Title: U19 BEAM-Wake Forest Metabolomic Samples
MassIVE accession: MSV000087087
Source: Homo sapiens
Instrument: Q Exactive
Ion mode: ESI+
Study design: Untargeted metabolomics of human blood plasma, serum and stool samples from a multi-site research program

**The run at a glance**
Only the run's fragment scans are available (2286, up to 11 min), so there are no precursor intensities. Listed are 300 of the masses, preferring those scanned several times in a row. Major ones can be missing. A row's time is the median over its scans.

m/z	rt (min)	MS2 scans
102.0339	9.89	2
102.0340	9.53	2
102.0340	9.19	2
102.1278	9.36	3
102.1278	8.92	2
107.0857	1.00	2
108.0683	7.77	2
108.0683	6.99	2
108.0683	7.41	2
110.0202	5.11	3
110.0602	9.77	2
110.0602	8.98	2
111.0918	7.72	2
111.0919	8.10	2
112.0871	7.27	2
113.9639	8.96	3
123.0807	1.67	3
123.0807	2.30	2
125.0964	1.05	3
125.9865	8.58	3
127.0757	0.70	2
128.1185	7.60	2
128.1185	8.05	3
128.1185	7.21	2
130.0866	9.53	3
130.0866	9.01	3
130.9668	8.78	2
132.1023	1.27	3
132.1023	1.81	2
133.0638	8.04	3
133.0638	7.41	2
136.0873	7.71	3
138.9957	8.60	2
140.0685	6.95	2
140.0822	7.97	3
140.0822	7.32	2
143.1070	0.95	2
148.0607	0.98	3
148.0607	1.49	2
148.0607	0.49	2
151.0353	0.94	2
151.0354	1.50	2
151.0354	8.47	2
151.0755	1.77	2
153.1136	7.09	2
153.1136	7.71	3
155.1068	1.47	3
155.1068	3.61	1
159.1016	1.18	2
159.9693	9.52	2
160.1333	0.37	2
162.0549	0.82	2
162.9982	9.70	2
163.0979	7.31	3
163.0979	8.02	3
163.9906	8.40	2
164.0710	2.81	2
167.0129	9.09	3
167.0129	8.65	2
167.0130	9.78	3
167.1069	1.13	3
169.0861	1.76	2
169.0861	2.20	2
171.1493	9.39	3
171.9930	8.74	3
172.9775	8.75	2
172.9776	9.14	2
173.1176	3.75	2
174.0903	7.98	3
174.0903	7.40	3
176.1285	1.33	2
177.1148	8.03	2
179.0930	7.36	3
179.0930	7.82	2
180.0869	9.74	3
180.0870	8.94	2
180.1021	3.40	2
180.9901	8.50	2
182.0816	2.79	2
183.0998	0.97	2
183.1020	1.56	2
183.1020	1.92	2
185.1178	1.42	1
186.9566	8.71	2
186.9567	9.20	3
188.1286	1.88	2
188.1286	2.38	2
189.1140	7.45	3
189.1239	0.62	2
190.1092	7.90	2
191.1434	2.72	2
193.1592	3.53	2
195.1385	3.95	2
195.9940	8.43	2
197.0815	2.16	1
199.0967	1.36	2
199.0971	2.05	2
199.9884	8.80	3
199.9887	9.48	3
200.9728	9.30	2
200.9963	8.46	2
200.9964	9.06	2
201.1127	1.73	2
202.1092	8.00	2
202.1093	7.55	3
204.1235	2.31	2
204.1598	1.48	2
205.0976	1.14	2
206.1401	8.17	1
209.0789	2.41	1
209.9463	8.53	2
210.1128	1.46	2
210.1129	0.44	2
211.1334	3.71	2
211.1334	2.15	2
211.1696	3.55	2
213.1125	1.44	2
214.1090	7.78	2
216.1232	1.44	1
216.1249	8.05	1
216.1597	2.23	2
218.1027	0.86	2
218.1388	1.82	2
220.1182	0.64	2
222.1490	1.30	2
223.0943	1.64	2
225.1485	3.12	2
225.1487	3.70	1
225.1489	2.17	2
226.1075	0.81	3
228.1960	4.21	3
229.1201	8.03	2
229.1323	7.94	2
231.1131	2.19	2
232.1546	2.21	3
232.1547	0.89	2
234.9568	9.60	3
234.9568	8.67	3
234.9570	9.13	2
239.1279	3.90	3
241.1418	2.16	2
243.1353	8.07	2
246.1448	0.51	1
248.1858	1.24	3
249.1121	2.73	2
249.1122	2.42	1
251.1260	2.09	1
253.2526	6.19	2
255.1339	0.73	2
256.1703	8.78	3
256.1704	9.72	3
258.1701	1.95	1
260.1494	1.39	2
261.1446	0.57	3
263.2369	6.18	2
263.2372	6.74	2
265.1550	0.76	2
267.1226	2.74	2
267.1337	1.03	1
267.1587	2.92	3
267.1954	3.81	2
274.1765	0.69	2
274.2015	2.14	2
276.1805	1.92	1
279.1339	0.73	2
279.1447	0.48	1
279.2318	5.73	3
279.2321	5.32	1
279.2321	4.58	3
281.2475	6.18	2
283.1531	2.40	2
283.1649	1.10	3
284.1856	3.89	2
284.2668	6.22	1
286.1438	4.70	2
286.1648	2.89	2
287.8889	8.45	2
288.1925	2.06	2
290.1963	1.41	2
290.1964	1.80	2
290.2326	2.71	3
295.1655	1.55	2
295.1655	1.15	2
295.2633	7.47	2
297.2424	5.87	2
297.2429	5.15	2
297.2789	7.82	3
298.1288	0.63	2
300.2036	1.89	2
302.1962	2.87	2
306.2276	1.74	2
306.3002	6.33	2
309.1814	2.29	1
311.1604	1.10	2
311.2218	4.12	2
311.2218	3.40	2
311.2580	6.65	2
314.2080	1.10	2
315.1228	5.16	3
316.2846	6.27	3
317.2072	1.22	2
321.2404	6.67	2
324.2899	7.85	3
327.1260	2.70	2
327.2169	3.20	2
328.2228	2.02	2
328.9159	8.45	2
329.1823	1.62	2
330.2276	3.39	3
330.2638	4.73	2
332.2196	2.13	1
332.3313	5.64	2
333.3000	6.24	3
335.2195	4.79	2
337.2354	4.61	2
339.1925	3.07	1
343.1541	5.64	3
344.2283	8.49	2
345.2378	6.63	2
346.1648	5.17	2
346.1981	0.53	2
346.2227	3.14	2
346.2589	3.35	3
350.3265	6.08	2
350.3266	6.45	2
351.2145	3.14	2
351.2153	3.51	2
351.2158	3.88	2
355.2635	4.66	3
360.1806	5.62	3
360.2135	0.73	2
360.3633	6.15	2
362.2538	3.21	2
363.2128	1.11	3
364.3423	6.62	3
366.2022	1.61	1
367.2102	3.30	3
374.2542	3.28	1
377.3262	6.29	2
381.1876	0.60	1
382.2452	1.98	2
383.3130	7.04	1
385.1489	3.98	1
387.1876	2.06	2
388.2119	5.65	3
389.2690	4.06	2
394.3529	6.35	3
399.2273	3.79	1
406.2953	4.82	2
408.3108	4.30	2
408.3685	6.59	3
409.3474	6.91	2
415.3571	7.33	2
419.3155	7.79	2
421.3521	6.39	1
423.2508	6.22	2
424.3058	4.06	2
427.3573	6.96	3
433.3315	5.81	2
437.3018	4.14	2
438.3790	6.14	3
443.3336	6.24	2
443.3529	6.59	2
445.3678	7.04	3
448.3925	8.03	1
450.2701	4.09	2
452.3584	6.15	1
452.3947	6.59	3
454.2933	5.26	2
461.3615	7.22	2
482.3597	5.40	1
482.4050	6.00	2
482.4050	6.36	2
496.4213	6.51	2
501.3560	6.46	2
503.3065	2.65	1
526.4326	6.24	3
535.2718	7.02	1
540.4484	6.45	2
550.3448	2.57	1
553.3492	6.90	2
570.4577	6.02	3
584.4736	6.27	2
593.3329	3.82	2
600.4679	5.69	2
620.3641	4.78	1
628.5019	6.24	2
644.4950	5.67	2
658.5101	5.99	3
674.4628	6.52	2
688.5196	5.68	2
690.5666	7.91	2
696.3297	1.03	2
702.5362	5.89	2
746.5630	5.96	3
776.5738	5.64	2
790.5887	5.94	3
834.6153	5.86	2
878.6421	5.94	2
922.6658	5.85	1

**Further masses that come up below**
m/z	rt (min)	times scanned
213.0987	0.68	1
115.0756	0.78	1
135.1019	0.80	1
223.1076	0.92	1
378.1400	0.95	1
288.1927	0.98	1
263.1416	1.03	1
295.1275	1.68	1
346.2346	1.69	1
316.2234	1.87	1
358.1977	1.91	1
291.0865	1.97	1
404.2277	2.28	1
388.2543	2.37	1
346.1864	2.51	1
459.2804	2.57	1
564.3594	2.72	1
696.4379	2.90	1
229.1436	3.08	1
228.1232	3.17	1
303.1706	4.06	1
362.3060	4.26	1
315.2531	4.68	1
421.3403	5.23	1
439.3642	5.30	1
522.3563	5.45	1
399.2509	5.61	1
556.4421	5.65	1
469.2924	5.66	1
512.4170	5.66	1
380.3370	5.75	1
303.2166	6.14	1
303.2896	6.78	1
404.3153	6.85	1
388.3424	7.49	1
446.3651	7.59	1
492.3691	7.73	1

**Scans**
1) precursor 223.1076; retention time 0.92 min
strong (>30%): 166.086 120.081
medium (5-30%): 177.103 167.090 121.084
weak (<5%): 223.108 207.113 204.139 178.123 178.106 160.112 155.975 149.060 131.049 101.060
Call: [M+H]+, C11H14N2O3, NCC(=O)NC(Cc1ccccc1)C(=O)O, Glycyl-L-phenylalanine [level 2]. Compound class: Carboxylic acids and derivatives.
Assigned peaks:
m/z 223.108 C11H15N2O3+ (precursor)
m/z 177.103 C10H13N2O+
m/z 166.086 C9H12NO2+ (*NC(Cc1ccccc1)C(=O)O)
m/z 149.060 C9H9O2+ (*C(Cc1ccccc1)C(=O)O)
m/z 131.049 C9H7O+
m/z 120.081 C8H10N+ phenylalanine immonium

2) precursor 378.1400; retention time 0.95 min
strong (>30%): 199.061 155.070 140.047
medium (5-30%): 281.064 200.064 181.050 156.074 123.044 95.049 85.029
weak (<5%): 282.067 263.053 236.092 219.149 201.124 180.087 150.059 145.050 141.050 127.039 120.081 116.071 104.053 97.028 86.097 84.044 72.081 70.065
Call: Glucosyringic acid, COc1cc(C(=O)O)cc(OC)c1OC1OC(CO)C(O)C(O)C1O or a close isomer (C15H20O10, [M+NH4]+). Estimated probability 0.92. Likely class: Tannins.
Chance of each structure for C15H20O10 [M+NH4]+:
Glucosyringic acid, COc1cc(C(=O)O)cc(OC)c1OC1OC(CO)C(O)C(O)C1O, p=39%
Benzoic acid + 1O, 2MeO, O-Hex, COc1cc(C(=O)OC2OC(CO)C(O)C(O)C2O)cc(OC)c1O, p=12%
something else, p=49%
Assigned peaks:
m/z 199.061 C9H11O5+
m/z 181.050 C9H9O4+
m/z 180.087 C6H14NO5+
m/z 155.070 C8H11O3+
m/z 140.047 C7H8O3+•
m/z 123.044 C7H7O2+
m/z 95.049 C6H7O+
m/z 85.029 C4H5O2+

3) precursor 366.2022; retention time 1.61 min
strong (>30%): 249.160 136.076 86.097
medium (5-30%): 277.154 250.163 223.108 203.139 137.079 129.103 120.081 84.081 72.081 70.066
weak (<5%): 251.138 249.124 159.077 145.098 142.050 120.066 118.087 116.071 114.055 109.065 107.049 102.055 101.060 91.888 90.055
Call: Tentatively Tyr-Ile-Ala, CCC(C)C(NC(=O)C(N)Cc1ccc(O)cc1)C(=O)NC(C)C(=O)O or a related isomer (C18H27N3O5, [M+H]+). Estimated probability 0.50.
Assigned peaks:
m/z 277.154 C15H21N2O3+
m/z 249.160 C14H21N2O2+
m/z 249.124 C13H17N2O3+
m/z 223.108 C11H15N2O3+
m/z 203.139 C9H19N2O3+
m/z 142.050 C6H8NO3+
m/z 136.076 C8H10NO+
m/z 129.103 C6H13N2O+
m/z 120.081 C8H10N+
m/z 118.087 C5H12NO2+
m/z 86.097 C5H12N+
m/z 84.081 C5H10N+
m/z 72.081 C4H10N+
m/z 70.066 C4H8N+

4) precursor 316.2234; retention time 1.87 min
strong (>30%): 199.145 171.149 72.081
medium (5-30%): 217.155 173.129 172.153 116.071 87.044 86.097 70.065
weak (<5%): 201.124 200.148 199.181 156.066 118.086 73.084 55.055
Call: [M+H]+ of C15H29N3O4; probably CC(C)C(N)C(=O)NC(C(=O)NC(C(=O)O)C(C)C)C(C)C or a near isomer. Estimated probability 0.71. Likely class: Polypeptides.
Assigned peaks:
m/z 217.155 C10H21N2O3+
m/z 199.145 C10H19N2O2+
m/z 173.129 C8H17N2O2+
m/z 171.149 C9H19N2O+
m/z 116.071 C5H10NO2+
m/z 87.044 C4H7O2+
m/z 86.097 C5H12N+
m/z 72.081 C4H10N+
m/z 70.065 C4H8N+

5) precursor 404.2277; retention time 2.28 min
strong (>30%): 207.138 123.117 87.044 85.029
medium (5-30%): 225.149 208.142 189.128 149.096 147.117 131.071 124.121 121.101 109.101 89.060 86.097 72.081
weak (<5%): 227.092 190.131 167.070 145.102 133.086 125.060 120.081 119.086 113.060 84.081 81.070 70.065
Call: Tentatively CC(=O)C=C(O)C1=C(C)CC(OC2OC(CO)C(O)C(O)C2O)CC1(C)C or a related isomer (C19H30O8, [M+NH4]+). Estimated probability 0.51. Likely class: Prenol lipids.
Chance of each structure for C19H30O8 [M+NH4]+:
CC(=O)C=C(O)C1=C(C)CC(OC2OC(CO)C(O)C(O)C2O)CC1(C)C, p=30%
CC(=O)C=CC12OC1(C)CC(OC1OC(CO)C(O)C(O)C1O)CC2(C)C, p=5%
Citroside A, CC(=O)C=C=C1C(C)(C)CC(O)CC1(C)OC1OC(CO)C(O)C(O)C1O, p=4%
something else, p=61%
Assigned peaks:
m/z 225.149 C13H21O3+
m/z 207.138 C13H19O2+
m/z 189.128 C13H17O+
m/z 167.070 C9H11O3+
m/z 149.096 C10H13O+
m/z 147.117 C11H15+
m/z 131.071 C6H11O3+
m/z 125.060 C7H9O2+
m/z 123.117 C9H15+
m/z 113.060 C6H9O2+
m/z 109.101 C8H13+
m/z 89.060 C4H9O2+
m/z 87.044 C4H7O2+
m/z 85.029 C4H5O2+

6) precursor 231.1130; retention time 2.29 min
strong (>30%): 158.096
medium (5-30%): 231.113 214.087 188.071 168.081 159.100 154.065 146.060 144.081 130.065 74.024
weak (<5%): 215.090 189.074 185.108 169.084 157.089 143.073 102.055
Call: Neutral formula C13H14N2O2 ([M+H]+); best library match Tetrahydroharman-3-carboxylic acid, SMILES CC1NC(C(=O)O)Cc2c1[nH]c1ccccc21. Belongs to Harmala alkaloids.
Assigned peaks:
m/z 231.113 C13H15N2O2+ (precursor)
m/z 214.087 C13H12NO2+
m/z 188.071 C11H10NO2+
m/z 185.108 C12H13N2+
m/z 168.081 C12H10N+
m/z 158.096 C11H12N+
m/z 154.065 C11H8N+
m/z 146.060 C9H8NO+
m/z 144.081 C10H10N+
m/z 130.065 C9H8N+ indolylmethyl (quinolinium)
m/z 102.055 C4H8NO2+
m/z 74.024 C2H4NO2+

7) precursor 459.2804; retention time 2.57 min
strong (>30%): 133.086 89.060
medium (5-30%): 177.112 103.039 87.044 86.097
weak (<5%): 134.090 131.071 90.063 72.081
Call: [M+H]+ of C20H42O11, probably decaethylene glycol, OCCOCCOCCOCCOCCOCCOCCOCCOCCOCCO. Estimated probability 0.79. Likely class: Organooxygen compounds.
Chance of each structure for C20H42O11 [M+H]+:
decaethylene glycol, OCCOCCOCCOCCOCCOCCOCCOCCOCCOCCO, p=79%
something else, p=21%
Assigned peaks:
m/z 177.112 C8H17O4+ (*CCOCCOCCOCCO)
m/z 133.086 C6H13O3+ (*CCOCCOCCO)
m/z 103.039 C4H7O3+
m/z 89.060 C4H9O2+ (*CCOCCO)
m/z 87.044 C4H7O2+

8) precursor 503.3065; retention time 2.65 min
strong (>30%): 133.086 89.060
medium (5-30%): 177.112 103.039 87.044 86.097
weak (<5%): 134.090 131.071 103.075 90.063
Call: C22H46O12, seen as [M+H]+. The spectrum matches undecaethylene glycol, OCCOCCOCCOCCOCCOCCOCCOCCOCCOCCOCCO (MSI level 2). Class: Organic oxygen compounds > Organooxygen compounds.
Assigned peaks:
m/z 177.112 C8H17O4+ (*CCOCCOCCOCCO)
m/z 133.086 C6H13O3+ (*CCOCCOCCO)
m/z 131.071 C6H11O3+
m/z 89.060 C4H9O2+ (*CCOCCO)
m/z 87.044 C4H7O2+

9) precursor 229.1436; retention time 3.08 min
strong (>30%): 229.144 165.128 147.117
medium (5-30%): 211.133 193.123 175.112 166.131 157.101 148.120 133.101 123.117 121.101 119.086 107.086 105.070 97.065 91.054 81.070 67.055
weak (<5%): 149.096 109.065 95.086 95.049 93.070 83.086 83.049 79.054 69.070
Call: C12H20O4, [M+H]+: FA 12:2;O2 or an isomer (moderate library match). Only the carbons, unsaturation and extra oxygens of the chain are known. Class: fatty acid.
Assigned peaks:
m/z 229.144 C12H21O4+ (precursor)
m/z 193.123 C12H17O2+
m/z 175.112 C12H15O+
m/z 165.128 C11H17O+
m/z 157.101 C12H13+
m/z 147.117 C11H15+
m/z 133.101 C10H13+
m/z 123.117 C9H15+
m/z 119.086 C9H11+
m/z 109.065 C7H9O+
m/z 107.086 C8H11+
m/z 105.070 C8H9+
m/z 97.065 C6H9O+
m/z 95.086 C7H11+
m/z 95.049 C6H7O+
m/z 93.070 C7H9+
m/z 91.054 C7H7+
m/z 83.086 C6H11+
m/z 83.049 C5H7O+
m/z 81.070 C6H9+
m/z 79.054 C6H7+
m/z 69.070 C5H9+
m/z 67.055 C5H7+

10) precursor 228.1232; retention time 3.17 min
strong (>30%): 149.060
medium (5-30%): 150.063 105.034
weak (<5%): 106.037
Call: [M+NH4]+ of C11H14O4, probably 2-(2-Hydroxyethoxy)ethyl benzoate, O=C(OCCOCCO)c1ccccc1. Estimated probability 0.82. Likely class: Benzene and substituted derivatives.
Chance of each structure for C11H14O4 [M+NH4]+:
2-(2-Hydroxyethoxy)ethyl benzoate, O=C(OCCOCCO)c1ccccc1, p=82%
something else, p=18%
Assigned peaks:
m/z 149.060 C9H9O2+ (*CCOC(=O)c1ccccc1)
m/z 105.034 C7H5O+ benzoyl

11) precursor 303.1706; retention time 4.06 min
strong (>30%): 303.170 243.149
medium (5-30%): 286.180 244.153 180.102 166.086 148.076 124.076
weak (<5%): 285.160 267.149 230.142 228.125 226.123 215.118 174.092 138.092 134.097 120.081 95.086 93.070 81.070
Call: Tentatively CCC1=C(C)C(=O)NC1=Cc1[nH]c(C)c(CCC(=O)O)c1C or a related isomer (C17H22N2O3, [M+H]+). Estimated probability 0.51. Likely class: Tetrapyrroles and derivatives.
Chance of each structure for C17H22N2O3 [M+H]+:
CCC1=C(C)C(=O)NC1=Cc1[nH]c(C)c(CCC(=O)O)c1C, p=29%
CCC1=C(CC)C(=Cc2[nH]cc(CCC(=O)O)c2C)NC1=O, p=5%
CCC1=C(C)C(=O)NC1=Cc1cc(C)c(CCCC(=O)O)[nH]1, p=4%
something else, p=62%
Assigned peaks:
m/z 303.170 C17H23N2O3+ (precursor)
m/z 285.160 C17H21N2O2+
m/z 243.149 C15H19N2O+
m/z 180.102 C10H14NO2+
m/z 166.086 C9H12NO2+
m/z 148.076 C9H10NO+
m/z 124.076 C7H10NO+
m/z 95.086 C7H11+

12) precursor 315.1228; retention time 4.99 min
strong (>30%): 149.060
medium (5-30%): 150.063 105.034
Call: [M+H]+ of C18H18O5, probably Diethylene glycol dibenzoate, O=C(OCCOCCOC(=O)c1ccccc1)c1ccccc1. Estimated probability 0.84.
Chance of each structure for C18H18O5 [M+H]+:
Diethylene glycol dibenzoate, O=C(OCCOCCOC(=O)c1ccccc1)c1ccccc1, p=84%
something else, p=16%
Assigned peaks:
m/z 149.060 C9H9O2+ (*CCOC(=O)c1ccccc1)
m/z 105.034 C7H5O+ benzoyl

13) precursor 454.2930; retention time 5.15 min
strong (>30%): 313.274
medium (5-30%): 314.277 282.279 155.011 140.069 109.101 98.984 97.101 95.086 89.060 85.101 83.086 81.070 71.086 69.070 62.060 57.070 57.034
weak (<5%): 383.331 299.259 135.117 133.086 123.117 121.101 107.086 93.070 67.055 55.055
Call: Fragments are those of a lysophosphatidylethanolamine. Mass fits LPE 16:0, C21H44NO7P, as [M+H]+.
Assigned peaks:
m/z 313.274 C19H37O3+
m/z 299.259 C18H35O3+
m/z 155.011 C3H8O5P+
m/z 135.117 C10H15+
m/z 123.117 C9H15+
m/z 109.101 C8H13+
m/z 98.984 H4O4P+
m/z 97.101 C7H13+
m/z 95.086 C7H11+
m/z 93.070 C7H9+
m/z 89.060 C4H9O2+
m/z 85.101 C6H13+
m/z 83.086 C6H11+
m/z 81.070 C6H9+
m/z 71.086 C5H11+
m/z 69.070 C5H9+
m/z 67.055 C5H7+
m/z 62.060 C2H8NO+
m/z 57.070 C4H9+
m/z 57.034 C3H5O+

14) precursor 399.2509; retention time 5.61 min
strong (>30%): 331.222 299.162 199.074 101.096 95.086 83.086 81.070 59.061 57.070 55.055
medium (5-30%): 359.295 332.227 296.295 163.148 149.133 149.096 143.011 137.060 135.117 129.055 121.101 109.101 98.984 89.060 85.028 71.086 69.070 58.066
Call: Tentatively Tri(butoxyethyl)phosphate, CCCCOCCOP(=O)(OCCOCCCC)OCCOCCCC (C18H39O7P, [M+H]+). Estimated probability 0.65.
Chance of each structure for C18H39O7P [M+H]+:
Tri(butoxyethyl)phosphate, CCCCOCCOP(=O)(OCCOCCCC)OCCOCCCC, p=65%
tris[2-(2-methylpropoxy)ethyl] phosphate, CC(C)COCCOP(=O)(OCCOCC(C)C)OCCOCC(C)C, p=3%
tris(2-butan-2-yloxyethyl) phosphate, CCC(C)OCCOP(=O)(OCCOC(C)CC)OCCOC(C)CC, p=3%
something else, p=29%
Assigned peaks:
m/z 299.162 C12H28O6P+
m/z 199.074 C6H16O5P+
m/z 163.148 C12H19+
m/z 149.133 C11H17+
m/z 149.096 C10H13O+
m/z 143.011 C2H8O5P+
m/z 137.060 C8H9O2+
m/z 135.117 C10H15+
m/z 129.055 C6H9O3+
m/z 109.101 C8H13+
m/z 101.096 C6H13O+
m/z 98.984 H4O4P+
m/z 95.086 C7H11+
m/z 89.060 C4H9O2+
m/z 85.028 C4H5O2+
m/z 83.086 C6H11+
m/z 81.070 C6H9+
m/z 71.086 C5H11+
m/z 69.070 C5H9+
m/z 57.070 C4H9+
m/z 55.055 C4H7+

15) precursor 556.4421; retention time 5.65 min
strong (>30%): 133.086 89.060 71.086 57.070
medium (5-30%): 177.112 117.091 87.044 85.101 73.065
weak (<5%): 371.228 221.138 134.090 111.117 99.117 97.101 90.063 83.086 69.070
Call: [M+NH4]+ of C28H58O9; probably Octaethylene glycol monododecyl ether, CCCCCCCCCCCCOCCOCCOCCOCCOCCOCCOCCOCCO or a near isomer. Estimated probability 0.74. Likely class: Organooxygen compounds.
Assigned peaks:
m/z 177.112 C8H17O4+
m/z 133.086 C6H13O3+
m/z 117.091 C6H13O2+
m/z 111.117 C8H15+
m/z 99.117 C7H15+
m/z 97.101 C7H13+
m/z 89.060 C4H9O2+
m/z 87.044 C4H7O2+
m/z 85.101 C6H13+
m/z 73.065 C4H9O+
m/z 71.086 C5H11+
m/z 69.070 C5H9+
m/z 57.070 C4H9+

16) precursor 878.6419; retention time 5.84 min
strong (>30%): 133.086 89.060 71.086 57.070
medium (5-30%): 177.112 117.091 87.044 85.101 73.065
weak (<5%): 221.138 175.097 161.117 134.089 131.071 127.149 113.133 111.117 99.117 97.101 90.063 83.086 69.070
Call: Tentatively CCCCCCCCCCCCCOCCOCCOCCOCCOCCOCCOCCOCCOCCOCCOCCOCCOCCOCCOCCO or a related isomer (C43H88O16, [M+NH4]+). Estimated probability 0.51. Likely class: Organooxygen compounds.
Chance of each structure for C43H88O16 [M+NH4]+:
CCCCCCCCCCCCCOCCOCCOCCOCCOCCOCCOCCOCCOCCOCCOCCOCCOCCOCCOCCO, p=28%
CC(C)CCCCCCCCCCOCCOCCOCCOCCOCCOCCOCCOCCOCCOCCOCCOCCOCCOCCOCCO, p=7%
something else, p=65%
Assigned peaks:
m/z 177.112 C8H17O4+
m/z 133.086 C6H13O3+
m/z 131.071 C6H11O3+
m/z 117.091 C6H13O2+
m/z 89.060 C4H9O2+
m/z 87.044 C4H7O2+
m/z 85.101 C6H13+
m/z 73.065 C4H9O+
m/z 71.086 C5H11+
m/z 69.070 C5H9+
m/z 57.070 C4H9+

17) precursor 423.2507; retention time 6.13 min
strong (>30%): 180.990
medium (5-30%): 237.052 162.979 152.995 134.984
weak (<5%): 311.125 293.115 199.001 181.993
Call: Tentatively dibutyl 2-dibutoxyphosphorylbutanedioate, CCCCOC(=O)CC(C(=O)OCCCC)P(=O)(OCCCC)OCCCC (C20H39O7P, [M+H]+). Estimated probability 0.64. Likely class: Organic phosphonic acids and derivatives.
Chance of each structure for C20H39O7P [M+H]+:
dibutyl 2-dibutoxyphosphorylbutanedioate, CCCCOC(=O)CC(C(=O)OCCCC)P(=O)(OCCCC)OCCCC, p=64%
something else, p=36%
Assigned peaks:
m/z 237.052 C8H14O6P+
m/z 180.990 C4H6O6P+
m/z 162.979 C4H4O5P+
m/z 152.995 C3H6O5P+
m/z 134.984 C3H4O4P+

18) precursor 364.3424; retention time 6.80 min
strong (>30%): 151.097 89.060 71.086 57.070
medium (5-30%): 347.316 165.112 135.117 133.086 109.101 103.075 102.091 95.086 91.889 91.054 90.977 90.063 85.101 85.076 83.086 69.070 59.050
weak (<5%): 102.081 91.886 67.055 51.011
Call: Tentatively 2-[2-(2-tetradecoxyethoxy)ethoxy]ethanol, CCCCCCCCCCCCCCOCCOCCOCCO or a related isomer (C20H42O4, [M+NH4]+). Estimated probability 0.67. Likely class: Organooxygen compounds.
Assigned peaks:
m/z 347.316 C20H43O4+
m/z 165.112 C7H17O4+
m/z 151.097 C6H15O4+
m/z 135.117 C10H15+
m/z 109.101 C8H13+
m/z 103.075 C5H11O2+
m/z 95.086 C7H11+
m/z 91.054 C7H7+
m/z 85.101 C6H13+
m/z 83.086 C6H11+
m/z 71.086 C5H11+
m/z 69.070 C5H9+
m/z 67.055 C5H7+
m/z 59.050 C3H7O+
m/z 57.070 C4H9+

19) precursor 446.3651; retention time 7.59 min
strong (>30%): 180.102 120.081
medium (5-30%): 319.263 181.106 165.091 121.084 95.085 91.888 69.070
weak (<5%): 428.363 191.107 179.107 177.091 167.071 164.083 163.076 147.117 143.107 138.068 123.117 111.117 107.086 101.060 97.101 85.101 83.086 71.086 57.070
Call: Tentatively 2-(octadecanoylamino)-4-phenylbutanoic acid, CCCCCCCCCCCCCCCCCC(=O)NC(CCc1ccccc1)C(=O)O or a related isomer (C28H47NO3, [M+H]+). Estimated probability 0.51. Likely class: Carboxylic acids and derivatives.
Assigned peaks:
m/z 319.263 C21H35O2+
m/z 180.102 C10H14NO2+
m/z 167.071 C9H11O3+
m/z 165.091 C10H13O2+
m/z 163.076 C10H11O2+
m/z 120.081 C8H10N+
m/z 101.060 C5H9O2+
m/z 95.085 C7H11+
m/z 71.086 C5H11+
m/z 69.070 C5H9+
m/z 57.070 C4H9+

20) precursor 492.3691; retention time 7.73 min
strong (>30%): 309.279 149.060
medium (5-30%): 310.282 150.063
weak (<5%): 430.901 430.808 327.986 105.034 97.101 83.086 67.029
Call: [M+NH4]+ of C29H46O5; probably 2-[2-[(Z)-octadec-9-enoyl]oxyethoxy]ethyl benzoate, CCCCCCCCC=CCCCCCCCC(=O)OCCOCCOC(=O)c1ccccc1 or a near isomer. Estimated probability 0.73. Likely class: Benzene and substituted derivatives.
Assigned peaks:
m/z 309.279 C20H37O2+
m/z 149.060 C9H9O2+

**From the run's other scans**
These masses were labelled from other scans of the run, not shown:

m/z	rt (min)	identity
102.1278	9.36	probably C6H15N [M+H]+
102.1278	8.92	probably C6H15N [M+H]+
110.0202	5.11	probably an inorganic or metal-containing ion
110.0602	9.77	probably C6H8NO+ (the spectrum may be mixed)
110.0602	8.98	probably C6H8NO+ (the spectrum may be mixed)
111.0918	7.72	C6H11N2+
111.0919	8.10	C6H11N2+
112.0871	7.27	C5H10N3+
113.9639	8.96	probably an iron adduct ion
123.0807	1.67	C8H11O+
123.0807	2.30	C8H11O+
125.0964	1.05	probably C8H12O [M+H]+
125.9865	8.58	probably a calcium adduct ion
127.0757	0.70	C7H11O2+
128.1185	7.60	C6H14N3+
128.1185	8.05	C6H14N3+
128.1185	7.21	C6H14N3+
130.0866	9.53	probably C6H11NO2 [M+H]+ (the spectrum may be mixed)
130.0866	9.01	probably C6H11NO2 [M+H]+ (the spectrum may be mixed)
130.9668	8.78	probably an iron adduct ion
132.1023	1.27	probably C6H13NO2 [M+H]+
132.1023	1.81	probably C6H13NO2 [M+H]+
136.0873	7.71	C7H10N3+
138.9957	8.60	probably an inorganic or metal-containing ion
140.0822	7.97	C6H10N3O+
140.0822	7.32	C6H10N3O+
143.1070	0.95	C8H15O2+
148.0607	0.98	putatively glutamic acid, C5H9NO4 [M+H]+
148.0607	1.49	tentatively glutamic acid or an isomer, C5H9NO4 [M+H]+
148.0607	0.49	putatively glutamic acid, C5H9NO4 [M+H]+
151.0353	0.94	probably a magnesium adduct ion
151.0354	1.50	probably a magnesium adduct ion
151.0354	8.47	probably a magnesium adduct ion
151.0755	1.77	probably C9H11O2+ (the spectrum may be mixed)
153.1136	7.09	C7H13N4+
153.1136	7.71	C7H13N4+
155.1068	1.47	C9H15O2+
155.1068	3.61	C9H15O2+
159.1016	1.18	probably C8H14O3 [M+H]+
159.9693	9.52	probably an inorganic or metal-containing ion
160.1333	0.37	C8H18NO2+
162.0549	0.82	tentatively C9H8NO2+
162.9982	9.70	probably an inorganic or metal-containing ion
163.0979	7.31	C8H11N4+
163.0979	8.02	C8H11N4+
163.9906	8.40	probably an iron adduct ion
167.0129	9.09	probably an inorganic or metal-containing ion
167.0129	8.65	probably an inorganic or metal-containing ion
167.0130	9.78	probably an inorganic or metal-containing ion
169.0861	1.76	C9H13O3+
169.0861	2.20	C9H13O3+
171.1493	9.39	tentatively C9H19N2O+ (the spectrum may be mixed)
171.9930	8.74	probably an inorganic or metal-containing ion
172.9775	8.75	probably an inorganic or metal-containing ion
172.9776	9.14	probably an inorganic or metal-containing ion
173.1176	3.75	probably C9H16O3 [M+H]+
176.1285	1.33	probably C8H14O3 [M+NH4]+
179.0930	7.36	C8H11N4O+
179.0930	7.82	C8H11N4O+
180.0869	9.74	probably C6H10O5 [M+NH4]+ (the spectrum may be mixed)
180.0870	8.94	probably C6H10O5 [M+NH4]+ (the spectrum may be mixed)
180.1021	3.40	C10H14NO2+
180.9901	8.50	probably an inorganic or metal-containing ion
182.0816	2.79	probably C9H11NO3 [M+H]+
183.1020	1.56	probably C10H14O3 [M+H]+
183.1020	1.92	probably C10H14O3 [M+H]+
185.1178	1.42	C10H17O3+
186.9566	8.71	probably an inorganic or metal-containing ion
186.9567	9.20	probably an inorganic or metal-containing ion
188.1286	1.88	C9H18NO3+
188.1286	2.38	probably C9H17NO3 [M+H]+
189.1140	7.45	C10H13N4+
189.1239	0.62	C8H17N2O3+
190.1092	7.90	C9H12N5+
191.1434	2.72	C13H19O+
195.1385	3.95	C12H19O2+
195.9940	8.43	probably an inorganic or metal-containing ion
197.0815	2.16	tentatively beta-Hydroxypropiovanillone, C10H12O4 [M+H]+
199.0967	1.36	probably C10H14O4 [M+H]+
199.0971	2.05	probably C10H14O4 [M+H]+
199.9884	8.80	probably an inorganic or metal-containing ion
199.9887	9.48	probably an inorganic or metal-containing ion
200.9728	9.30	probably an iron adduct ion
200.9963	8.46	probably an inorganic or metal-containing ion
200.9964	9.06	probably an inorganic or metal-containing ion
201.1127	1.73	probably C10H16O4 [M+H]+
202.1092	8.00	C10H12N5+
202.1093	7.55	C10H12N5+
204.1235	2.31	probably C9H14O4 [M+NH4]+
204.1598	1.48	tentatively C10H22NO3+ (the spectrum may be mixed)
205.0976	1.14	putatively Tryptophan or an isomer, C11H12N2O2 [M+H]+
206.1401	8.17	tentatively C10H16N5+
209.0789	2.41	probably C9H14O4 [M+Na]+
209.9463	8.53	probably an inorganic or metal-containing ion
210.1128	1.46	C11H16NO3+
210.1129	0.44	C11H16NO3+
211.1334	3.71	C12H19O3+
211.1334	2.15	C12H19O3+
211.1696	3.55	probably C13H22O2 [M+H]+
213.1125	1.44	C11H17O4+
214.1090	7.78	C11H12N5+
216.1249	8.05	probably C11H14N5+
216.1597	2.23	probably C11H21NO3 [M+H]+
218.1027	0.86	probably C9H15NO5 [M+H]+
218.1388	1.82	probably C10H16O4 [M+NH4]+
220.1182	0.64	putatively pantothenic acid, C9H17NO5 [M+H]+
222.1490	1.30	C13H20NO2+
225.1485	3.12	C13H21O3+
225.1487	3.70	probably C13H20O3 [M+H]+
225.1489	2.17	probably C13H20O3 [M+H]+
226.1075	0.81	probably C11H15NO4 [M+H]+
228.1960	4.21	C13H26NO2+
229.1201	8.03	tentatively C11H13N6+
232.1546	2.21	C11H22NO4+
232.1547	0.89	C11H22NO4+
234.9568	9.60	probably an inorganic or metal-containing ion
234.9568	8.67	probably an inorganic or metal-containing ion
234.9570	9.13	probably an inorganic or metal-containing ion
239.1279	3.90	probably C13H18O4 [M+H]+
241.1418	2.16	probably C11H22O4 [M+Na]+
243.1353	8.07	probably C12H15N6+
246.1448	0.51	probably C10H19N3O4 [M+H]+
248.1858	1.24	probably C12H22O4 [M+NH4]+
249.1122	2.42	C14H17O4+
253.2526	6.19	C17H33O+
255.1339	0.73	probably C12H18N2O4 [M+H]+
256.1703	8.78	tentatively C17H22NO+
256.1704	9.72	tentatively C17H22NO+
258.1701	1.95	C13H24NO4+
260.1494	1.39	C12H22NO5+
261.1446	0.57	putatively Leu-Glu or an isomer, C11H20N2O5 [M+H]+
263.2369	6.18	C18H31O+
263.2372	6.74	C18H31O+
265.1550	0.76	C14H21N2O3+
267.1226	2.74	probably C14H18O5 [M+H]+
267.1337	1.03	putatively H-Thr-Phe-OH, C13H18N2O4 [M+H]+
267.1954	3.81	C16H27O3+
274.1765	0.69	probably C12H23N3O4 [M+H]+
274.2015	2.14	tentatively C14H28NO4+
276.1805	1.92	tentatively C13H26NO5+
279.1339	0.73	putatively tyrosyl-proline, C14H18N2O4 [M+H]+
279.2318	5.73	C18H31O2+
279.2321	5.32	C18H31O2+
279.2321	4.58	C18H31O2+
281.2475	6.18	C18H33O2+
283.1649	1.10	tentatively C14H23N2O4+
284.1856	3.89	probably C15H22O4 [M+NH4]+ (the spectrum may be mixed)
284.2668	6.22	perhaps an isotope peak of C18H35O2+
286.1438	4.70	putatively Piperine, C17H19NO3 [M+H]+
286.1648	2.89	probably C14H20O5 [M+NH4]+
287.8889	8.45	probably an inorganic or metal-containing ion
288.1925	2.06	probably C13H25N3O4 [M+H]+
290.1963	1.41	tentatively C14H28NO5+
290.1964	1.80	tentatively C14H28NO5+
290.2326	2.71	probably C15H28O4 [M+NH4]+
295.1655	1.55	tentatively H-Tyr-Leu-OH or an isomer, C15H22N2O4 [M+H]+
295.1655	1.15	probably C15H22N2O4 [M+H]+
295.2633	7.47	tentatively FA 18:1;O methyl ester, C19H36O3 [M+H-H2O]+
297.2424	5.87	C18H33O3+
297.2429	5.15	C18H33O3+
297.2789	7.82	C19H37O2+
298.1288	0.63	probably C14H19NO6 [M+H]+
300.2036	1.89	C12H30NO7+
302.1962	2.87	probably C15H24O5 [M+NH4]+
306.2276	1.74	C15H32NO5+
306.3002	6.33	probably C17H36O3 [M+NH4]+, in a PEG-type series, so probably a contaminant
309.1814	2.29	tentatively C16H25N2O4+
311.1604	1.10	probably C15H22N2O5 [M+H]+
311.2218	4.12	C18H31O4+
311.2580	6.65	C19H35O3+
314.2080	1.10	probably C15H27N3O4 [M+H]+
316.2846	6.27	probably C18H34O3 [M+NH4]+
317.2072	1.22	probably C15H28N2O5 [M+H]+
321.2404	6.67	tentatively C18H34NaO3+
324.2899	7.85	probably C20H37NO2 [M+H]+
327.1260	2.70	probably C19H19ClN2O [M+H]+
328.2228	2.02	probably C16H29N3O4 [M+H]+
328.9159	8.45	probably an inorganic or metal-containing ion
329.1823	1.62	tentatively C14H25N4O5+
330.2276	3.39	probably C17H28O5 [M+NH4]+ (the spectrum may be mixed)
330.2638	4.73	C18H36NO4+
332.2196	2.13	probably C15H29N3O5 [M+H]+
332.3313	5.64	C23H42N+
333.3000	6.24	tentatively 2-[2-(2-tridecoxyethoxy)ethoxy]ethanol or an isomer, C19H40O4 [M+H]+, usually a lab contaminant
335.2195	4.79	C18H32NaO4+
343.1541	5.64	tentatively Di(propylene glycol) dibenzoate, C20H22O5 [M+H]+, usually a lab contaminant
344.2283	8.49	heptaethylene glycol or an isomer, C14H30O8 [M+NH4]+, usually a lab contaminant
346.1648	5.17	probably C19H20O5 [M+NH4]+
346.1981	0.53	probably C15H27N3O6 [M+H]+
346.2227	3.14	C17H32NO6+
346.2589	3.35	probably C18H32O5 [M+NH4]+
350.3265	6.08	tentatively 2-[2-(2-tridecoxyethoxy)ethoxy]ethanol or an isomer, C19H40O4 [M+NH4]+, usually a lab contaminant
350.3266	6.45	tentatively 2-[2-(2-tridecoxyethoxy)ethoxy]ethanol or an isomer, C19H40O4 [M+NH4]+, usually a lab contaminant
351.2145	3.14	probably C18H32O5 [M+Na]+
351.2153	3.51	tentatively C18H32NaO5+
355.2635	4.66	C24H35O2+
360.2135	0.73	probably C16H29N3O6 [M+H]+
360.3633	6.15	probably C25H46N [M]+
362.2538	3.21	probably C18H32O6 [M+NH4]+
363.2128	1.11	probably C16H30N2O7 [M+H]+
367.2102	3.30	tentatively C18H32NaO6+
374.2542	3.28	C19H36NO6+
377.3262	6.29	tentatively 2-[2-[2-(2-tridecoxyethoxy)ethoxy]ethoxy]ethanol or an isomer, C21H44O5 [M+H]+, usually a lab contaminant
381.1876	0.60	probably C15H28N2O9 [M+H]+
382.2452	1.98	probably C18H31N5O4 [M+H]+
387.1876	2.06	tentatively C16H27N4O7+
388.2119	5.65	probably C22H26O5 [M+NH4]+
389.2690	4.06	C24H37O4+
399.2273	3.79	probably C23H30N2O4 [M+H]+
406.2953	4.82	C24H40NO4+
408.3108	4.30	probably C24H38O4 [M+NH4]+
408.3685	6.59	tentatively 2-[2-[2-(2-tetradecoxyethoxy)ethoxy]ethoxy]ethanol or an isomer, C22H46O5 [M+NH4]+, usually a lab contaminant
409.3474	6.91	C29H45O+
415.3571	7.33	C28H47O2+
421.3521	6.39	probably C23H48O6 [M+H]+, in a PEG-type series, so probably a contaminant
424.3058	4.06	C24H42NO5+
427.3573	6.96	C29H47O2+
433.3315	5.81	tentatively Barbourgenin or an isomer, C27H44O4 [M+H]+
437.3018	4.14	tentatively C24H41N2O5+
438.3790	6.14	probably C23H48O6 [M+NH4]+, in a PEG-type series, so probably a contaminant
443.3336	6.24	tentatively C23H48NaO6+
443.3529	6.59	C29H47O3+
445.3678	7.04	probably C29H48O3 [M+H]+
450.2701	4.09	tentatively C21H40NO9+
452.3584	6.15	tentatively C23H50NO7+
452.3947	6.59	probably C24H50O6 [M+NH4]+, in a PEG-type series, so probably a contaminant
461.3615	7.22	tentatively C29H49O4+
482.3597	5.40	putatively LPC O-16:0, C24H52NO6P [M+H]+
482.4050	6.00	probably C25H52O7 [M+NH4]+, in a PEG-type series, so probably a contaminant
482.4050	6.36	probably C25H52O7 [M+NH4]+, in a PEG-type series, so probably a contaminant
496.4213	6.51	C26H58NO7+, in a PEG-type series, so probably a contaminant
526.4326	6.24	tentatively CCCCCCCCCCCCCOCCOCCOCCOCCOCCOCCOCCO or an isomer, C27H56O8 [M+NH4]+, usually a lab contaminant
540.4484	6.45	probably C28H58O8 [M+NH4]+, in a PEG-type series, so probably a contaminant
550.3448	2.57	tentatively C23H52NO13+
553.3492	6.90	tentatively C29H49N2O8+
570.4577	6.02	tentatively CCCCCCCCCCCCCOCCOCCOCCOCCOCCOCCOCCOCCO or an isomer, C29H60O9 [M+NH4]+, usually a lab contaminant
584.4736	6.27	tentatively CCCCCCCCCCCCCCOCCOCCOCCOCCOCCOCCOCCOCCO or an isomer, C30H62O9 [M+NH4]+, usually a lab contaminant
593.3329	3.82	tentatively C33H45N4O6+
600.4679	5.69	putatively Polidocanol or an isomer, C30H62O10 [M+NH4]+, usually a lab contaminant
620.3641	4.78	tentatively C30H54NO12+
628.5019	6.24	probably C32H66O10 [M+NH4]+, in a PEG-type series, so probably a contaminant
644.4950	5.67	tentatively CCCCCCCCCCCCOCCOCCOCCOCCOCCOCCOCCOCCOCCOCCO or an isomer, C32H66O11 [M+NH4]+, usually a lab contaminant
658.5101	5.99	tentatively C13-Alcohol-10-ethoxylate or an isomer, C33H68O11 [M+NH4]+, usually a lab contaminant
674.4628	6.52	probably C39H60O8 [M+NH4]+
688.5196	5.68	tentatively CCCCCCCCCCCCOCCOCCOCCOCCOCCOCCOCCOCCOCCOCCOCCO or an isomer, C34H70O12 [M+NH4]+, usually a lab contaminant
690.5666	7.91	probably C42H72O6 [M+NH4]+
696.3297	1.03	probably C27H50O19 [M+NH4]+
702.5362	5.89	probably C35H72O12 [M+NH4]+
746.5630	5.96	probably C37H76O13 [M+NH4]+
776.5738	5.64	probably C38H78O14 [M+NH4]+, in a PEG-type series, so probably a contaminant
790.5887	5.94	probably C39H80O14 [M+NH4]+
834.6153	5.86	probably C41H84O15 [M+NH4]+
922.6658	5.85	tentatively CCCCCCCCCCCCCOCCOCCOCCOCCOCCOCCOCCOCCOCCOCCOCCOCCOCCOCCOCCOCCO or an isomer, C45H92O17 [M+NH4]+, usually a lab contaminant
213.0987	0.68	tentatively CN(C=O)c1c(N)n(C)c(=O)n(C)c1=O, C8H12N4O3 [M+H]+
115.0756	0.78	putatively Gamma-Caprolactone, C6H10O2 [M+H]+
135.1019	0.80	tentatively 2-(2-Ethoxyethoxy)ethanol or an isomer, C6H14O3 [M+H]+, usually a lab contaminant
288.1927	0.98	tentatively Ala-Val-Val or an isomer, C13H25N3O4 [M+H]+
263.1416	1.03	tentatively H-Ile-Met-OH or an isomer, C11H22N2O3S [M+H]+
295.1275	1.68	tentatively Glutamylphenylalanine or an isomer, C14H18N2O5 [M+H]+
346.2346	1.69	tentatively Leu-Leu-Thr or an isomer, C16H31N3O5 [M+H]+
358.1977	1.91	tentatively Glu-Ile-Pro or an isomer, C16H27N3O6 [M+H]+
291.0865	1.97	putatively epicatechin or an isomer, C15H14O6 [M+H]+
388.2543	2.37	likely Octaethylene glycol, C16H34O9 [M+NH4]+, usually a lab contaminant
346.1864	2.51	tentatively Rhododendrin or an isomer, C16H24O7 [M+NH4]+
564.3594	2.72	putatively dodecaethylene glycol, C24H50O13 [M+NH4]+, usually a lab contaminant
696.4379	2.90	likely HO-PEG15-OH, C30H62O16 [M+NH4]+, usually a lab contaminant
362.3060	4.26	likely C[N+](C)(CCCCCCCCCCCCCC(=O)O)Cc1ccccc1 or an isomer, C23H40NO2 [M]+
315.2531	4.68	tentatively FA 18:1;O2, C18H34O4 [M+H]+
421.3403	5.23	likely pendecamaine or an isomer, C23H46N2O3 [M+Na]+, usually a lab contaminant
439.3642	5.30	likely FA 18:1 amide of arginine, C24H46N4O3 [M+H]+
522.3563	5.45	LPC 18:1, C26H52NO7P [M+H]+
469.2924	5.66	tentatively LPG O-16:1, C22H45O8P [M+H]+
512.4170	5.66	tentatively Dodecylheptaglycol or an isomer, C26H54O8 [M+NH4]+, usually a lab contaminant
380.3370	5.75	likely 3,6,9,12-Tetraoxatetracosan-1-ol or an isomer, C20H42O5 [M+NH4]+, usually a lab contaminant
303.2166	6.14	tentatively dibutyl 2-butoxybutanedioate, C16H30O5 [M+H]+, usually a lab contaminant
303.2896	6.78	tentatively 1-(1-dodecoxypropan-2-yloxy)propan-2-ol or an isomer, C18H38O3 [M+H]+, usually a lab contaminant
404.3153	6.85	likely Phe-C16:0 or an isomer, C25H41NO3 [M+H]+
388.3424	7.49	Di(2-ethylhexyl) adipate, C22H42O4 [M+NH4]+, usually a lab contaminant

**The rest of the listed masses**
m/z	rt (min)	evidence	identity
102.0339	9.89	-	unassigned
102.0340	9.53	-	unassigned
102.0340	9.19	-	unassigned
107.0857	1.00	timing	probably [M+H-H2O]+ of the molecule that gives 125.0964 (C8H12O)
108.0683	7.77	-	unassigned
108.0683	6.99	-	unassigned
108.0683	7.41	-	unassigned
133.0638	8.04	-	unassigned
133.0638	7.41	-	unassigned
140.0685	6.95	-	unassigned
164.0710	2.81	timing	probably [M+H-H2O]+ of the molecule that gives 182.0816 (C9H11NO3)
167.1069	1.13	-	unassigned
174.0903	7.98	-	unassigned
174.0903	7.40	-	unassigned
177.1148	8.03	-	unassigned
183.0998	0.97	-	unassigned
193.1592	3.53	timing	probably [M+H-H2O]+ of the molecule that gives 211.1696 (C13H22O2)
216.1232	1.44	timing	probably [M+NH4]+ of the molecule that gives 199.0967 (C10H14O4)
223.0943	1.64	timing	probably [M+Na]+ of the molecule that gives 201.1127 (C10H16O4)
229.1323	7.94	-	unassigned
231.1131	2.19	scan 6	putatively Tetrahydroharman-3-carboxylic acid, C13H14N2O2 [M+H]+
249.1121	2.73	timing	probably [M+H-H2O]+ of the molecule that gives 267.1226 (C14H18O5)
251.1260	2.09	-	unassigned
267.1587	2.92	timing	probably [M+H-H2O]+ of the molecule that gives 302.1962 (C15H24O5)
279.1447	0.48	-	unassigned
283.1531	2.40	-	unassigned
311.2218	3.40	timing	probably [M+H-H2O]+ of the molecule that gives 346.2589 (C18H32O5)
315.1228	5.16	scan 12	likely Diethylene glycol dibenzoate, C18H18O5 [M+H]+, usually a lab contaminant
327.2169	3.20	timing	probably [M+H-H2O]+ of the molecule that gives 362.2538 (C18H32O6)
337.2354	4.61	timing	probably [M+Na]+ of the molecule that gives 315.2531 (tentatively FA 18:1;O2)
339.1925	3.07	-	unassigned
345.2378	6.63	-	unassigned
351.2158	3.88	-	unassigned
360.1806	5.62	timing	probably [M+NH4]+ of the molecule that gives 343.1541 (tentatively Di(propylene glycol) dibenzoate), usually a lab contaminant
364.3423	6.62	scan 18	tentatively 2-[2-(2-tetradecoxyethoxy)ethoxy]ethanol or an isomer, C20H42O4 [M+NH4]+, usually a lab contaminant
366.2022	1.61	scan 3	tentatively Tyr-Ile-Ala or an isomer, C18H27N3O5 [M+H]+
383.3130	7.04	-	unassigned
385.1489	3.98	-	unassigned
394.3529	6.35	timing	probably [M+NH4]+ of the molecule that gives 377.3262 (C21H44O5), usually a lab contaminant
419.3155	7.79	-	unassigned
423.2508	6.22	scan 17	tentatively dibutyl 2-dibutoxyphosphorylbutanedioate, C20H39O7P [M+H]+, usually a lab contaminant
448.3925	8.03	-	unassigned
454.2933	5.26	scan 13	LPE 16:0, C21H44NO7P [M+H]+
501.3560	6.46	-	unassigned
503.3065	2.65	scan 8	putatively undecaethylene glycol, C22H46O12 [M+H]+, usually a lab contaminant
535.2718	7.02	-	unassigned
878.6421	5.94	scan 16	tentatively CCCCCCCCCCCCCOCCOCCOCCOCCOCCOCCOCCOCCOCCOCCOCCOCCOCCOCCOCCO or an isomer, C43H88O16 [M+NH4]+, usually a lab contaminant
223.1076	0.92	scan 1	putatively Glycyl-L-phenylalanine, C11H14N2O3 [M+H]+
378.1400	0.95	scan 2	Glucosyringic acid or an isomer, C15H20O10 [M+NH4]+
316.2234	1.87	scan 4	likely CC(C)C(N)C(=O)NC(C(=O)NC(C(=O)O)C(C)C)C(C)C or an isomer, C15H29N3O4 [M+H]+
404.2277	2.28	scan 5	tentatively CC(=O)C=C(O)C1=C(C)CC(OC2OC(CO)C(O)C(O)C2O)CC1(C)C or an isomer, C19H30O8 [M+NH4]+
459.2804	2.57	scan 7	likely decaethylene glycol, C20H42O11 [M+H]+, usually a lab contaminant
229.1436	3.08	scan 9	tentatively FA 12:2;O2 or an isomer, C12H20O4 [M+H]+
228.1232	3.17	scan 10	likely 2-(2-Hydroxyethoxy)ethyl benzoate, C11H14O4 [M+NH4]+, usually a lab contaminant
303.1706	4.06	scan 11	tentatively CCC1=C(C)C(=O)NC1=Cc1[nH]c(C)c(CCC(=O)O)c1C or an isomer, C17H22N2O3 [M+H]+
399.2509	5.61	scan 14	tentatively Tri(butoxyethyl)phosphate, C18H39O7P [M+H]+, usually a lab contaminant
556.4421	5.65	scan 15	likely Octaethylene glycol monododecyl ether or an isomer, C28H58O9 [M+NH4]+, usually a lab contaminant
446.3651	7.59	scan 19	tentatively 2-(octadecanoylamino)-4-phenylbutanoic acid or an isomer, C28H47NO3 [M+H]+
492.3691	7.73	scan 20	likely 2-[2-[(Z)-octadec-9-enoyl]oxyethoxy]ethyl benzoate or an isomer, C29H46O5 [M+NH4]+, usually a lab contaminant

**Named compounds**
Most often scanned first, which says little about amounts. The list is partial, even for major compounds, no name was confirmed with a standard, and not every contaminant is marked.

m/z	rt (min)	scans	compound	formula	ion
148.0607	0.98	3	putatively glutamic acid	C5H9NO4	[M+H]+
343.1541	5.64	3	tentatively Di(propylene glycol) dibenzoate, usually a lab contaminant	C20H22O5	[M+H]+
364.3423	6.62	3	tentatively 2-[2-(2-tetradecoxyethoxy)ethoxy]ethanol or an isomer, usually a lab contaminant	C20H42O4	[M+NH4]+
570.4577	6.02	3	tentatively CCCCCCCCCCCCCOCCOCCOCCOCCOCCOCCOCCOCCO or an isomer, usually a lab contaminant	C29H60O9	[M+NH4]+
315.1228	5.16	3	likely Diethylene glycol dibenzoate, usually a lab contaminant	C18H18O5	[M+H]+
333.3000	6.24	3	tentatively 2-[2-(2-tridecoxyethoxy)ethoxy]ethanol or an isomer, usually a lab contaminant	C19H40O4	[M+H]+
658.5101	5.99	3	tentatively C13-Alcohol-10-ethoxylate or an isomer, usually a lab contaminant	C33H68O11	[M+NH4]+
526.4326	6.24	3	tentatively CCCCCCCCCCCCCOCCOCCOCCOCCOCCOCCOCCO or an isomer, usually a lab contaminant	C27H56O8	[M+NH4]+
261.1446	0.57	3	putatively Leu-Glu or an isomer	C11H20N2O5	[M+H]+
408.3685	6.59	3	tentatively 2-[2-[2-(2-tetradecoxyethoxy)ethoxy]ethoxy]ethanol or an isomer, usually a lab contaminant	C22H46O5	[M+NH4]+
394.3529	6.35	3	tentatively 2-[2-[2-(2-tridecoxyethoxy)ethoxy]ethoxy]ethanol or an isomer, usually a lab contaminant	C21H44O5	probably [M+NH4]+
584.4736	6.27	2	tentatively CCCCCCCCCCCCCCOCCOCCOCCOCCOCCOCCOCCOCCO or an isomer, usually a lab contaminant	C30H62O9	[M+NH4]+
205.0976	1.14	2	putatively Tryptophan or an isomer	C11H12N2O2	[M+H]+
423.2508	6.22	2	tentatively dibutyl 2-dibutoxyphosphorylbutanedioate, usually a lab contaminant	C20H39O7P	[M+H]+
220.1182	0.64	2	putatively pantothenic acid	C9H17NO5	[M+H]+
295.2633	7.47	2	tentatively FA 18:1;O methyl ester	C19H36O3	[M+H-H2O]+
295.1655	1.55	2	tentatively H-Tyr-Leu-OH or an isomer	C15H22N2O4	[M+H]+
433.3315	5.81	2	tentatively Barbourgenin or an isomer	C27H44O4	[M+H]+
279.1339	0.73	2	putatively tyrosyl-proline	C14H18N2O4	[M+H]+
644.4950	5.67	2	tentatively CCCCCCCCCCCCOCCOCCOCCOCCOCCOCCOCCOCCOCCOCCO or an isomer, usually a lab contaminant	C32H66O11	[M+NH4]+
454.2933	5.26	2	LPE 16:0	C21H44NO7P	[M+H]+
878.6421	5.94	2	tentatively CCCCCCCCCCCCCOCCOCCOCCOCCOCCOCCOCCOCCOCCOCCOCCOCCOCCOCCOCCO or an isomer, usually a lab contaminant	C43H88O16	[M+NH4]+
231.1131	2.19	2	putatively Tetrahydroharman-3-carboxylic acid	C13H14N2O2	[M+H]+
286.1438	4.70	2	putatively Piperine	C17H19NO3	[M+H]+
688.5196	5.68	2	tentatively CCCCCCCCCCCCOCCOCCOCCOCCOCCOCCOCCOCCOCCOCCOCCO or an isomer, usually a lab contaminant	C34H70O12	[M+NH4]+
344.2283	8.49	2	heptaethylene glycol or an isomer, usually a lab contaminant	C14H30O8	[M+NH4]+
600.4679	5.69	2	putatively Polidocanol or an isomer, usually a lab contaminant	C30H62O10	[M+NH4]+
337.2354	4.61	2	tentatively FA 18:1;O2	C18H34O4	probably [M+Na]+
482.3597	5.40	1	putatively LPC O-16:0	C24H52NO6P	[M+H]+
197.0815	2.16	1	tentatively beta-Hydroxypropiovanillone	C10H12O4	[M+H]+
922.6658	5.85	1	tentatively CCCCCCCCCCCCCOCCOCCOCCOCCOCCOCCOCCOCCOCCOCCOCCOCCOCCOCCOCCOCCO or an isomer, usually a lab contaminant	C45H92O17	[M+NH4]+
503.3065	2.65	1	putatively undecaethylene glycol, usually a lab contaminant	C22H46O12	[M+H]+
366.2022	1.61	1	tentatively Tyr-Ile-Ala or an isomer	C18H27N3O5	[M+H]+
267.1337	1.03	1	putatively H-Thr-Phe-OH	C13H18N2O4	[M+H]+
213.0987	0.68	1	tentatively CN(C=O)c1c(N)n(C)c(=O)n(C)c1=O	C8H12N4O3	[M+H]+
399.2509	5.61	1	tentatively Tri(butoxyethyl)phosphate, usually a lab contaminant	C18H39O7P	[M+H]+
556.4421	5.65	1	likely Octaethylene glycol monododecyl ether or an isomer, usually a lab contaminant	C28H58O9	[M+NH4]+
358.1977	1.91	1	tentatively Glu-Ile-Pro or an isomer	C16H27N3O6	[M+H]+
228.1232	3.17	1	likely 2-(2-Hydroxyethoxy)ethyl benzoate, usually a lab contaminant	C11H14O4	[M+NH4]+
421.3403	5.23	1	likely pendecamaine or an isomer, usually a lab contaminant	C23H46N2O3	[M+Na]+
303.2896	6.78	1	tentatively 1-(1-dodecoxypropan-2-yloxy)propan-2-ol or an isomer, usually a lab contaminant	C18H38O3	[M+H]+
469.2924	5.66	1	tentatively LPG O-16:1	C22H45O8P	[M+H]+
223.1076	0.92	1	putatively Glycyl-L-phenylalanine	C11H14N2O3	[M+H]+
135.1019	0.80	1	tentatively 2-(2-Ethoxyethoxy)ethanol or an isomer, usually a lab contaminant	C6H14O3	[M+H]+
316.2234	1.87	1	likely CC(C)C(N)C(=O)NC(C(=O)NC(C(=O)O)C(C)C)C(C)C or an isomer	C15H29N3O4	[M+H]+
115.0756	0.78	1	putatively Gamma-Caprolactone	C6H10O2	[M+H]+
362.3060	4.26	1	likely C[N+](C)(CCCCCCCCCCCCCC(=O)O)Cc1ccccc1 or an isomer	C23H40NO2	[M]+
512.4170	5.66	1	tentatively Dodecylheptaglycol or an isomer, usually a lab contaminant	C26H54O8	[M+NH4]+
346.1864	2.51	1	tentatively Rhododendrin or an isomer	C16H24O7	[M+NH4]+
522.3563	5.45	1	LPC 18:1	C26H52NO7P	[M+H]+
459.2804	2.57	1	likely decaethylene glycol, usually a lab contaminant	C20H42O11	[M+H]+
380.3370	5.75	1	likely 3,6,9,12-Tetraoxatetracosan-1-ol or an isomer, usually a lab contaminant	C20H42O5	[M+NH4]+
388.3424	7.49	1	Di(2-ethylhexyl) adipate, usually a lab contaminant	C22H42O4	[M+NH4]+
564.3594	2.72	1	putatively dodecaethylene glycol, usually a lab contaminant	C24H50O13	[M+NH4]+
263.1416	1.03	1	tentatively H-Ile-Met-OH or an isomer	C11H22N2O3S	[M+H]+
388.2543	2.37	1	likely Octaethylene glycol, usually a lab contaminant	C16H34O9	[M+NH4]+
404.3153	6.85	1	likely Phe-C16:0 or an isomer	C25H41NO3	[M+H]+
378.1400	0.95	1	Glucosyringic acid or an isomer	C15H20O10	[M+NH4]+
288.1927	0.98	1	tentatively Ala-Val-Val or an isomer	C13H25N3O4	[M+H]+
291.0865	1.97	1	putatively epicatechin or an isomer	C15H14O6	[M+H]+
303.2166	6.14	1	tentatively dibutyl 2-butoxybutanedioate, usually a lab contaminant	C16H30O5	[M+H]+
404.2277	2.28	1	tentatively CC(=O)C=C(O)C1=C(C)CC(OC2OC(CO)C(O)C(O)C2O)CC1(C)C or an isomer	C19H30O8	[M+NH4]+
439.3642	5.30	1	likely FA 18:1 amide of arginine	C24H46N4O3	[M+H]+
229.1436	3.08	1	tentatively FA 12:2;O2 or an isomer	C12H20O4	[M+H]+
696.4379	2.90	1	likely HO-PEG15-OH, usually a lab contaminant	C30H62O16	[M+NH4]+
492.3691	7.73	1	likely 2-[2-[(Z)-octadec-9-enoyl]oxyethoxy]ethyl benzoate or an isomer, usually a lab contaminant	C29H46O5	[M+NH4]+
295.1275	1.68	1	tentatively Glutamylphenylalanine or an isomer	C14H18N2O5	[M+H]+
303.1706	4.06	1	tentatively CCC1=C(C)C(=O)NC1=Cc1[nH]c(C)c(CCC(=O)O)c1C or an isomer	C17H22N2O3	[M+H]+
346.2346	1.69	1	tentatively Leu-Leu-Thr or an isomer	C16H31N3O5	[M+H]+
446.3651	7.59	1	tentatively 2-(octadecanoylamino)-4-phenylbutanoic acid or an isomer	C28H47NO3	[M+H]+